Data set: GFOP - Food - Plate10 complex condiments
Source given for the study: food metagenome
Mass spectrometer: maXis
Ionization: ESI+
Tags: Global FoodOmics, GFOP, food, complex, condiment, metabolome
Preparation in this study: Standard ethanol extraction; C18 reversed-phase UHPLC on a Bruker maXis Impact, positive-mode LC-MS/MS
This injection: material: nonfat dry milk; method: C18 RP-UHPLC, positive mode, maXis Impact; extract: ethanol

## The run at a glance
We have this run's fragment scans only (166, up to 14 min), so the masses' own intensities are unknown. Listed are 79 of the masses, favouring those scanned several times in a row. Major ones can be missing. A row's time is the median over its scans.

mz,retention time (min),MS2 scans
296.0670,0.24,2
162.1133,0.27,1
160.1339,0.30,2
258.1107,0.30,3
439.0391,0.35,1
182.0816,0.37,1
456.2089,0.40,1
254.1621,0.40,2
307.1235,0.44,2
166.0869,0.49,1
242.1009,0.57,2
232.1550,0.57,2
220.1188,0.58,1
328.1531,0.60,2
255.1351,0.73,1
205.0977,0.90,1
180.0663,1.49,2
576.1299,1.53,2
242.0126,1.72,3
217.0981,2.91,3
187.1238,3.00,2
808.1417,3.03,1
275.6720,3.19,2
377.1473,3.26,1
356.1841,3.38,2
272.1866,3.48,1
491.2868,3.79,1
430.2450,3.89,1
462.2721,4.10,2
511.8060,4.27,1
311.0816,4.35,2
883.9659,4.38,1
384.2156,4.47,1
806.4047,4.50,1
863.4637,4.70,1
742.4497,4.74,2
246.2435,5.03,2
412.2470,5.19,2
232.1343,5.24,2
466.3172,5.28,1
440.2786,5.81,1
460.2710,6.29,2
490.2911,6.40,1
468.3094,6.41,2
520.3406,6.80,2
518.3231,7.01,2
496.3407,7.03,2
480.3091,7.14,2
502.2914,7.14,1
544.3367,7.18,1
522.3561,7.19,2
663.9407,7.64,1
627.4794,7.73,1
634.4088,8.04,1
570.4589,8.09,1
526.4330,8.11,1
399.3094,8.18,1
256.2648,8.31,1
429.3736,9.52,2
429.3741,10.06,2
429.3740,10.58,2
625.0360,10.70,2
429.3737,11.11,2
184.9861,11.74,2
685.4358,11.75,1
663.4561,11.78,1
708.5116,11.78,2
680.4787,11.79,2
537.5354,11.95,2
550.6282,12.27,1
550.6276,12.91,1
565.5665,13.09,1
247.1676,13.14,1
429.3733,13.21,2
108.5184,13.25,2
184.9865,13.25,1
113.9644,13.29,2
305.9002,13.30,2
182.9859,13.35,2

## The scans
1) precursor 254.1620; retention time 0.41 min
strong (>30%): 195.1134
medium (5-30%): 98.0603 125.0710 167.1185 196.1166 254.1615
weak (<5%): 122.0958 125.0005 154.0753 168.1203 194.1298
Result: [M+H]+ of C11H19N5O2; a weak lead is Verpacamide A, NC(N)=NCCCC1NC(=O)C2CCCN2C1=O or something close to it. Confidence 0.68.
Peak formulas, by exact mass: m/z 254.1615 precursor; m/z 195.1134 C10H15N2O2+ (CH5N3 lost); m/z 167.1185 C9H15N2O+ (C2H5N3O lost); m/z 125.0710 C6H9N2O+ (C5H11N3O lost); m/z 98.0603 C5H8NO+ (C6H12N4O lost)

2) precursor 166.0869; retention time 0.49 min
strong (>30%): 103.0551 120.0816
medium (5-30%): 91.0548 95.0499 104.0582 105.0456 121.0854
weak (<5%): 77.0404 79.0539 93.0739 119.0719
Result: C9H11NO2, seen as [M+H]+. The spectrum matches Phenylalanine, NC(Cc1ccccc1)C(=O)O (MSI level 2).
Peak formulas, by exact mass: m/z 120.0816 C8H10N+ phenylalanine immonium; m/z 103.0551 C8H7+ (CH5NO2 lost); m/z 95.0499 C6H7O+ (C3H5NO lost); m/z 91.0548 C7H7+ benzyl/tropylium; m/z 79.0539 C6H7+ (*c1ccccc1)

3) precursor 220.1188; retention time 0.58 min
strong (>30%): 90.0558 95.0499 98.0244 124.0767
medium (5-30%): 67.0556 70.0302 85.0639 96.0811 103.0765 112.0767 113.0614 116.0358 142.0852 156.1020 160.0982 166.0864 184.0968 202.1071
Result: Tentative: pantothenic acid (C9H17NO5, [M+H]+), CC(C)(CO)C(O)C(=O)NCCC(=O)O, or a close isomer.
Peak formulas, by exact mass: m/z 160.0982 C7H14NO3+ (C2H4O2 lost); m/z 156.1020 C8H14NO2+ (CH2O2 + H2O lost); m/z 124.0767 C7H10NO+; m/z 116.0358 C4H6NO3+ (C5H12O2 lost); m/z 113.0614 C6H9O2+ (C3H9NO3 lost); m/z 112.0767 C6H10NO+ (C3H8O4 lost); m/z 103.0765 C5H11O2+ (C4H7NO3 lost); m/z 98.0244 C4H4NO2+; m/z 96.0811 C6H10N+ (C3H8O5 lost); m/z 95.0499 C6H7O+; m/z 90.0558 C3H8NO2+ (C6H10O3 lost); m/z 67.0556 C5H7+ (C4H11NO5 lost)

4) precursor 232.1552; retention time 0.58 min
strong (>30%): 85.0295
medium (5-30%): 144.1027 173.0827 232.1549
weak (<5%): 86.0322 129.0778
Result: Lipid CAR 4:0 (C11H21NO4, [M+H]+), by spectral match.
Peak formulas, by exact mass: m/z 232.1549 precursor; m/z 173.0827 C8H13O4+ (C3H9N lost); m/z 144.1027 C7H14NO2+ (C4H8O2 lost); m/z 85.0295 C4H5O2+ (C7H17NO2 lost)

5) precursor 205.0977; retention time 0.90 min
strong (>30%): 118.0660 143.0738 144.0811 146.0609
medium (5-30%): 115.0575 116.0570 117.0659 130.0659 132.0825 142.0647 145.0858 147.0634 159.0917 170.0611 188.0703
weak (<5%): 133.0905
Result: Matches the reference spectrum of Tryptophan. Formula C11H12N2O2, ion [M+H]+, structure OC(=O)C(N)Cc1c[nH]c2ccccc12. Stereochemistry is not determined.
Peak formulas, by exact mass: m/z 170.0611 C11H8NO+ (H2O + NH3 lost); m/z 159.0917 C10H11N2+ tryptophan immonium; m/z 146.0609 C9H8NO+ (C2H5NO lost); m/z 144.0811 C10H10N+ (CH3NO2 lost); m/z 143.0738 C10H9N+•; m/z 132.0825 C9H10N+ (*Cc1c[nH]c2ccccc12); m/z 130.0659 C9H8N+ indolylmethyl (quinolinium); m/z 118.0660 C8H8N+ (*c1c[nH]c2ccccc12); m/z 117.0659 C4H9N2O2+ (C7H4 lost)

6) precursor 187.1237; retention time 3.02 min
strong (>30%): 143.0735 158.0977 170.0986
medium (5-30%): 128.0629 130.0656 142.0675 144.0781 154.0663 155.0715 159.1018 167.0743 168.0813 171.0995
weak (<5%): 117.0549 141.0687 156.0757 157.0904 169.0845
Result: Tentatively Tetrahydroharman, CC1NCCc2c1[nH]c1ccccc21 (C12H14N2, [M+H]+). Confidence 0.63.
Structure candidates for C12H14N2 [M+H]+, most likely first: Tetrahydroharman, CC1NCCc2c1[nH]c1ccccc21 0.63; 1-methyl-2,3,4,5-tetrahydro-1H-pyrido[4,3-b]indole, CC1NCCc2[nH]c3ccccc3c21 0.06; not listed 0.31
Peak formulas, by exact mass: m/z 158.0977 C11H12N+ (CH3N lost); m/z 143.0735 C10H9N+•; m/z 130.0656 C9H8N+ (C3H7N lost); m/z 128.0629 C10H8+•

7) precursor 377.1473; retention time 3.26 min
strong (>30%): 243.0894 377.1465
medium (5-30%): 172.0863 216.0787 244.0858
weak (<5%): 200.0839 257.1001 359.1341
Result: C17H20N4O6, seen as [M+H]+. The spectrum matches Riboflavin, OC(C(O)CO)C(O)Cn1c2nc(=O)[nH]c(=O)c-2nc2cc(C)c(C)cc21 (MSI level 2).
Peak formulas, by exact mass: m/z 377.1465 precursor; m/z 243.0894 C12H11N4O2+ (*n1c2nc(=O)[nH]c(=O)c-2nc2cc(C)c(C)cc21); m/z 216.0787 C11H10N3O2+ (C6H11NO4 lost); m/z 200.0839 C11H10N3O+ (C6H11NO5 lost)

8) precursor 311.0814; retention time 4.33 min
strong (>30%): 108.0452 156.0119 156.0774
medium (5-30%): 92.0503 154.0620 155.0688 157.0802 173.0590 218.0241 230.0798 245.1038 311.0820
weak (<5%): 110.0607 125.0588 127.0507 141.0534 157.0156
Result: [M+H]+ of C12H14N4O4S, probably Sulfadimethoxine, COc1cc(NS(=O)(=O)c2ccc(N)cc2)nc(OC)n1. Confidence 0.79.
Structure candidates for C12H14N4O4S [M+H]+, most likely first: Sulfadimethoxine, COc1cc(NS(=O)(=O)c2ccc(N)cc2)nc(OC)n1 0.79; sulphamoprine, COc1cc(OC)nc(NS(=O)(=O)c2ccc(N)cc2)n1 0.09; Sulfadoxine, COc1ncnc(NS(=O)(=O)c2ccc(N)cc2)c1OC 0.05; not listed 0.07
Peak formulas, by exact mass: m/z 311.0820 precursor; m/z 245.1038 C12H13N4O2+ (H2O2S lost); m/z 218.0241 C6H8N3O4S+ (*S(=O)(=O)Nc1cc(OC)nc(OC)n1); m/z 156.0774 C6H10N3O2+ (*Nc1cc(OC)nc(OC)n1); m/z 156.0119 C6H6NO2S+ (*S(=O)(=O)c1ccc(N)cc1); m/z 154.0620 C6H8N3O2+ (*Nc1cc(OC)nc(OC)n1); m/z 108.0452 C6H6NO+; m/z 92.0503 C6H6N+ (*c1ccc(N)cc1)

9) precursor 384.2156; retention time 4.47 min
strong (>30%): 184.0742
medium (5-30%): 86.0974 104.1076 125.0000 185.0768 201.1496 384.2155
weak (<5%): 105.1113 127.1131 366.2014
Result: Tentatively the lipid LPC 8:0 (C16H34NO7P, [M+H]+). Confidence 0.61.
Peak formulas, by exact mass: m/z 384.2155 precursor; m/z 201.1496 C11H21O3+ (C5H14NO4P lost); m/z 184.0742 C5H15NO4P+; m/z 127.1131 C8H15O+; m/z 125.0000 C2H6O4P+; m/z 104.1076 C5H14NO+; m/z 86.0974 C5H12N+

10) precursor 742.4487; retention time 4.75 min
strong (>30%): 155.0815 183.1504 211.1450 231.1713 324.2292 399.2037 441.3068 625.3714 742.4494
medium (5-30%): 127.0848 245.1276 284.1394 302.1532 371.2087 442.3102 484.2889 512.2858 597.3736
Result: [M+H]+ of C38H59N7O8; a weak lead is CCC(C)C(NC(=O)C(NC(=O)C1CCCN1C(=O)C(Cc1ccccc1)NC(=O)C1CCCN1C(=O)CN)C(C)CC)C(=O)NC(C(=O)O)C(C)C or something close to it. Confidence 0.52.
Structure candidates for C38H59N7O8 [M+H]+, most likely first: CCC(C)C(NC(=O)C(NC(=O)C1CCCN1C(=O)C(Cc1ccccc1)NC(=O)C1CCCN1C(=O)CN)C(C)CC)C(=O)NC(C(=O)O)C(C)C 0.42; CCC(C)C(NC(=O)C1CCCN1C(=O)C(Cc1ccccc1)NC(=O)C1CCCN1C(=O)CN)C(=O)NC(CC(C)C)C(=O)NC(C(=O)O)C(C)C 0.12; not listed 0.46
Peak formulas, by exact mass: m/z 742.4494 precursor; m/z 625.3714 C33H49N6O6+ (C5H11NO2 lost); m/z 512.2858 C22H38N7O7+; m/z 484.2889 C21H38N7O6+; m/z 441.3068 C17H41N6O7+; m/z 324.2292 C17H30N3O3+; m/z 231.1713 C11H23N2O3+; m/z 211.1450 C11H19N2O2+; m/z 183.1504 C10H19N2O+

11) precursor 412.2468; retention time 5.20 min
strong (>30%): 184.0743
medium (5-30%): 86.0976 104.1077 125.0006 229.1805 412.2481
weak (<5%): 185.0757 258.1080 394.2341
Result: LPC 10:0, C18H38NO7P, [M+H]+; lysophosphatidylcholine by its class-specific fragments.
Peak formulas, by exact mass: m/z 412.2481 precursor; m/z 229.1805 C13H25O3+ (C5H14NO4P lost); m/z 184.0743 C5H15NO4P+; m/z 125.0006 C2H6O4P+; m/z 104.1077 C5H14NO+; m/z 86.0976 C5H12N+

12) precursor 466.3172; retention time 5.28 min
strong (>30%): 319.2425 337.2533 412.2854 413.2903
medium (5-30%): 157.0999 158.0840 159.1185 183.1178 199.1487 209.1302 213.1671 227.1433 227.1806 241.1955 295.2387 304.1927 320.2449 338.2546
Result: Tentative: glycocholic acid (C26H43NO6, [M+H]+), CC(CCC(=O)NCC(=O)O)C1CCC2C3C(O)CC4CC(O)CCC4(C)C3CC(O)C12C, or a close isomer. The spectrum does not separate it from glycohyocholic acid (CC(CCC(=O)NCC(=O)O)C1CCC2C3C(O)C(O)C4CC(O)CCC4(C)C3CCC12C).
Peak formulas, by exact mass: m/z 412.2854 C26H38NO3+ (3 H2O lost); m/z 337.2533 C24H33O+; m/z 319.2425 C24H31+; m/z 241.1955 C18H25+; m/z 227.1806 C17H23+; m/z 227.1433 C16H19O+; m/z 199.1487 C15H19+; m/z 183.1178 C14H15+; m/z 159.1185 C12H15+

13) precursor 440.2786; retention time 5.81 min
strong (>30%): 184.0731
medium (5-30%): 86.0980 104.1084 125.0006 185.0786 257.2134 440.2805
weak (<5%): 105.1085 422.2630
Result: lysophosphatidylcholine; LPC 12:0; C20H42NO7P; [M+H]+.
Peak formulas, by exact mass: m/z 440.2805 precursor; m/z 257.2134 C15H29O3+ (C5H14NO4P lost); m/z 125.0006 C2H6O4P+; m/z 104.1084 C5H14NO+

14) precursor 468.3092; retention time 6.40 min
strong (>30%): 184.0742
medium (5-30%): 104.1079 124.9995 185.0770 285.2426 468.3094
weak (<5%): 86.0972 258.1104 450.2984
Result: Fragments are those of a lysophosphatidylcholine. Mass fits LPC 14:0, C22H46NO7P, as [M+H]+.
Peak formulas, by exact mass: m/z 468.3094 precursor; m/z 285.2426 C17H33O3+ (C5H14NO4P lost); m/z 184.0742 C5H15NO4P+; m/z 104.1079 C5H14NO+

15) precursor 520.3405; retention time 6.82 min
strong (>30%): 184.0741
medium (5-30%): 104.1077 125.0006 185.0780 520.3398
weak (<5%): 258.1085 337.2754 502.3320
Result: Lipid: LPC 18:2 (C26H50NO7P, [M+H]+).
Peak formulas, by exact mass: m/z 520.3398 precursor; m/z 502.3320 C26H49NO6P+ (H2O lost); m/z 184.0741 C5H15NO4P+; m/z 125.0006 C2H6O4P+; m/z 104.1077 C5H14NO+

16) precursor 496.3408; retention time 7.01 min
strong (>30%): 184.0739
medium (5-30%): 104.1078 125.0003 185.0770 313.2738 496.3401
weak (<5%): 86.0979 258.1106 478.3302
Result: Lipid: LPC 16:0 (C24H50NO7P, [M+H]+).
Peak formulas, by exact mass: m/z 496.3401 precursor; m/z 478.3302 C24H49NO6P+ (H2O lost); m/z 313.2738 C19H37O3+ (C5H14NO4P lost); m/z 184.0739 C5H15NO4P+; m/z 125.0003 C2H6O4P+; m/z 104.1078 C5H14NO+; m/z 86.0979 C5H12N+

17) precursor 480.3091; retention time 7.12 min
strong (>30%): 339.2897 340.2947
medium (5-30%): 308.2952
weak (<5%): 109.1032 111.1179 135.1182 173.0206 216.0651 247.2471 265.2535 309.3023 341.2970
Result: LPE 18:1, C23H46NO7P, [M+H]+; lysophosphatidylethanolamine by its class-specific fragments. Double-bond position and branching are not determined.
Peak formulas, by exact mass: m/z 339.2897 C21H39O3+ (C2H8NO4P lost); m/z 308.2952 C20H38NO+ (C3H9O6P lost); m/z 265.2535 C18H33O+

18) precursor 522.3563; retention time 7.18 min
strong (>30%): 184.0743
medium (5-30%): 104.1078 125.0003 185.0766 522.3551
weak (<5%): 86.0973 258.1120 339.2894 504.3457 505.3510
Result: lysophosphatidylcholine; LPC 18:1; C26H52NO7P; [M+H]+.
Peak formulas, by exact mass: m/z 522.3551 precursor; m/z 504.3457 C26H51NO6P+ (H2O lost); m/z 339.2894 C21H39O3+ (C5H14NO4P lost); m/z 184.0743 C5H15NO4P+; m/z 125.0003 C2H6O4P+; m/z 104.1078 C5H14NO+

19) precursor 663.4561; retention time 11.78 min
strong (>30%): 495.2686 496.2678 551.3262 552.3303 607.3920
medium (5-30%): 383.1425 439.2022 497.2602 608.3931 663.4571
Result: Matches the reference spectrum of Tris(2,4-di-tert-butylphenyl)phosphate. Formula C42H63O4P, ion [M+H]+, structure CC(C)(C)c1ccc(OP(=O)(Oc2ccc(C(C)(C)C)cc2C(C)(C)C)Oc2ccc(C(C)(C)C)cc2C(C)(C)C)c(C(C)(C)C)c1.
Peak formulas, by exact mass: m/z 663.4571 precursor; m/z 607.3920 C38H56O4P+ (C4H8 lost); m/z 495.2686 C30H40O4P+ (C12H24 lost); m/z 383.1425 C22H24O4P+

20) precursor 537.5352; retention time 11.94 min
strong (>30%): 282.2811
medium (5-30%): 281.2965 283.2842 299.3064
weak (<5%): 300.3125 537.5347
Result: [M+H]+ of C34H68N2O2; a weak lead is N-[2-(hexadecanoylamino)ethyl]hexadecanamide, CCCCCCCCCCCCCCCC(=O)NCCNC(=O)CCCCCCCCCCCCCCC or something close to it. Confidence 0.68.
Peak formulas, by exact mass: m/z 537.5347 precursor; m/z 299.3064 C18H39N2O+; m/z 282.2811 C18H36NO+; m/z 281.2965 C18H37N2+

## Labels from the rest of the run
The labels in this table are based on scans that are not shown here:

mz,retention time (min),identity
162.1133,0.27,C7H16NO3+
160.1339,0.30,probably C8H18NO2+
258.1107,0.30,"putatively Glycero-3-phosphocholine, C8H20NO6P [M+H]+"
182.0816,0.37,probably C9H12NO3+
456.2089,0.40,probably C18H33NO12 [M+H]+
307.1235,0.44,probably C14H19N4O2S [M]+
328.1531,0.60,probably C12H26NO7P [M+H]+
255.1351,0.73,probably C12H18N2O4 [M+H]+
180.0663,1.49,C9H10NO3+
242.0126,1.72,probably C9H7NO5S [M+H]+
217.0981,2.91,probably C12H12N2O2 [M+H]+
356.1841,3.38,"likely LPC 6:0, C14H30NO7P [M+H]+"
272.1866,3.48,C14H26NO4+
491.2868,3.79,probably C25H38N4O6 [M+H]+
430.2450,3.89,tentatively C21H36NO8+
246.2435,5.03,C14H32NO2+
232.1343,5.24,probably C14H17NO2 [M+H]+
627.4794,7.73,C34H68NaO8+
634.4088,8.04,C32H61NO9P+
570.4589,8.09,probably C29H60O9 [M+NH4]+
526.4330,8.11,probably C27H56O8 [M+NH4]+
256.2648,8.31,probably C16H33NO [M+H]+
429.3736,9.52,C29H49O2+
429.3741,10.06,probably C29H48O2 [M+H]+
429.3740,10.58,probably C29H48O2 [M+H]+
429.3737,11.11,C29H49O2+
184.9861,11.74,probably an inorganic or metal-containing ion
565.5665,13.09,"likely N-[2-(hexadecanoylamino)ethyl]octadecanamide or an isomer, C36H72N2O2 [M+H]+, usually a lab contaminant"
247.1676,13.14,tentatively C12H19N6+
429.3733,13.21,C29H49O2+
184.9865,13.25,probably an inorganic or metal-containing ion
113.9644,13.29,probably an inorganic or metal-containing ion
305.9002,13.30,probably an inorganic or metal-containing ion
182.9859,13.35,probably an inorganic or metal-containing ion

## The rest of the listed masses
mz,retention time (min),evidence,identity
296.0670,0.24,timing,probably [M+K]+ of the molecule that gives 258.1107 (putatively Glycero-3-phosphocholine)
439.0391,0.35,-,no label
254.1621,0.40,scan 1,"tentatively Verpacamide A or an isomer, C11H19N5O2 [M+H]+"
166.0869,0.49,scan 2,"putatively Phenylalanine, C9H11NO2 [M+H]+"
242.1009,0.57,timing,probably [M+Na]+ of the molecule that gives 220.1188 (tentatively pantothenic acid or an isomer)
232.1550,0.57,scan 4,"putatively CAR 4:0, C11H21NO4 [M+H]+"
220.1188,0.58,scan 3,"tentatively pantothenic acid or an isomer, C9H17NO5 [M+H]+"
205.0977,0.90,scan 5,"putatively Tryptophan, C11H12N2O2 [M+H]+"
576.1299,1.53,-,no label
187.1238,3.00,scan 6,"tentatively Tetrahydroharman, C12H14N2 [M+H]+"
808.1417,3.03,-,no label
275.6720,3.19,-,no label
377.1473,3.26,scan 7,"putatively Riboflavin, C17H20N4O6 [M+H]+"
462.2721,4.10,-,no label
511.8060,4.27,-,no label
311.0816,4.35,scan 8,"likely Sulfadimethoxine, C12H14N4O4S [M+H]+, often an added standard"
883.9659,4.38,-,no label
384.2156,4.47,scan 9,"tentatively LPC 8:0, C16H34NO7P [M+H]+"
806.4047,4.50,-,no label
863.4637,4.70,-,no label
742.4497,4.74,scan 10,"tentatively CCC(C)C(NC(=O)C(NC(=O)C1CCCN1C(=O)C(Cc1ccccc1)NC(=O)C1CCCN1C(=O)CN)C(C)CC)C(=O)NC(C(=O)O)C(C)C or an isomer, C38H59N7O8 [M+H]+"
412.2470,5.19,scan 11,"LPC 10:0, C18H38NO7P [M+H]+"
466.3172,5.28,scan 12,"tentatively glycocholic acid or an isomer, C26H43NO6 [M+H]+"
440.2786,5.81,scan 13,"LPC 12:0, C20H42NO7P [M+H]+"
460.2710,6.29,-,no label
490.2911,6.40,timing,probably [M+Na]+ of the molecule that gives 468.3094 (LPC 14:0)
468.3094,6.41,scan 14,"LPC 14:0, C22H46NO7P [M+H]+"
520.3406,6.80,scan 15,"LPC 18:2, C26H50NO7P [M+H]+"
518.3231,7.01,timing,probably [M+Na]+ of the molecule that gives 496.3407 (LPC 16:0)
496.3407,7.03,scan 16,"LPC 16:0, C24H50NO7P [M+H]+"
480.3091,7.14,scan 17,"LPE 18:1, C23H46NO7P [M+H]+"
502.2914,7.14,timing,probably [M+Na]+ of the molecule that gives 480.3091 (LPE 18:1)
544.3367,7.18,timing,probably [M+Na]+ of the molecule that gives 522.3561 (LPC 18:1)
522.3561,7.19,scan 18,"LPC 18:1, C26H52NO7P [M+H]+"
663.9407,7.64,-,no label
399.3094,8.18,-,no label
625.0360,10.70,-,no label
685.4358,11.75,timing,"probably [M+Na]+ of the molecule that gives 663.4561 (putatively Tris(2,4-di-tert-butylphenyl)phosphate), usually a lab contaminant"
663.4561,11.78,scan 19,"putatively Tris(2,4-di-tert-butylphenyl)phosphate, C42H63O4P [M+H]+, usually a lab contaminant"
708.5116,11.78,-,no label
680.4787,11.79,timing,"probably [M+NH4]+ of the molecule that gives 663.4561 (putatively Tris(2,4-di-tert-butylphenyl)phosphate), usually a lab contaminant"
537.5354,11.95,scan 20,"tentatively N-[2-(hexadecanoylamino)ethyl]hexadecanamide or an isomer, C34H68N2O2 [M+H]+, usually a lab contaminant"
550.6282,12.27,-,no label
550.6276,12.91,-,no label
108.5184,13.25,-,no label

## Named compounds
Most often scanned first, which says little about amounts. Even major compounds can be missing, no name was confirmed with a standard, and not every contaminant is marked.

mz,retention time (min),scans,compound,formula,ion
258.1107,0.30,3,putatively Glycero-3-phosphocholine,C8H20NO6P,[M+H]+
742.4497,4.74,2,tentatively CCC(C)C(NC(=O)C(NC(=O)C1CCCN1C(=O)C(Cc1ccccc1)NC(=O)C1CCCN1C(=O)CN)C(C)CC)C(=O)NC(C(=O)O)C(C)C or an isomer,C38H59N7O8,[M+H]+
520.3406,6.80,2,LPC 18:2,C26H50NO7P,[M+H]+
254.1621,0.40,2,tentatively Verpacamide A or an isomer,C11H19N5O2,[M+H]+
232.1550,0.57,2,putatively CAR 4:0,C11H21NO4,[M+H]+
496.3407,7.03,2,LPC 16:0,C24H50NO7P,[M+H]+
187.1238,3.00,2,tentatively Tetrahydroharman,C12H14N2,[M+H]+
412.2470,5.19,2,LPC 10:0,C18H38NO7P,[M+H]+
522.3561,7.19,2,LPC 18:1,C26H52NO7P,[M+H]+
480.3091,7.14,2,LPE 18:1,C23H46NO7P,[M+H]+
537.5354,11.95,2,"tentatively N-[2-(hexadecanoylamino)ethyl]hexadecanamide or an isomer, usually a lab contaminant",C34H68N2O2,[M+H]+
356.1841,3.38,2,likely LPC 6:0,C14H30NO7P,[M+H]+
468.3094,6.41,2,LPC 14:0,C22H46NO7P,[M+H]+
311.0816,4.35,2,"likely Sulfadimethoxine, often an added standard",C12H14N4O4S,[M+H]+
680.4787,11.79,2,"putatively Tris(2,4-di-tert-butylphenyl)phosphate, usually a lab contaminant",C42H63O4P,probably [M+NH4]+
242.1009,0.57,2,tentatively pantothenic acid or an isomer,C9H17NO5,probably [M+Na]+
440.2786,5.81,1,LPC 12:0,C20H42NO7P,[M+H]+
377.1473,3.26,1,putatively Riboflavin,C17H20N4O6,[M+H]+
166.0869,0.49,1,putatively Phenylalanine,C9H11NO2,[M+H]+
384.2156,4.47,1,tentatively LPC 8:0,C16H34NO7P,[M+H]+
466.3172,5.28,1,tentatively glycocholic acid or an isomer,C26H43NO6,[M+H]+
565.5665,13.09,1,"likely N-[2-(hexadecanoylamino)ethyl]octadecanamide or an isomer, usually a lab contaminant",C36H72N2O2,[M+H]+
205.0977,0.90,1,putatively Tryptophan,C11H12N2O2,[M+H]+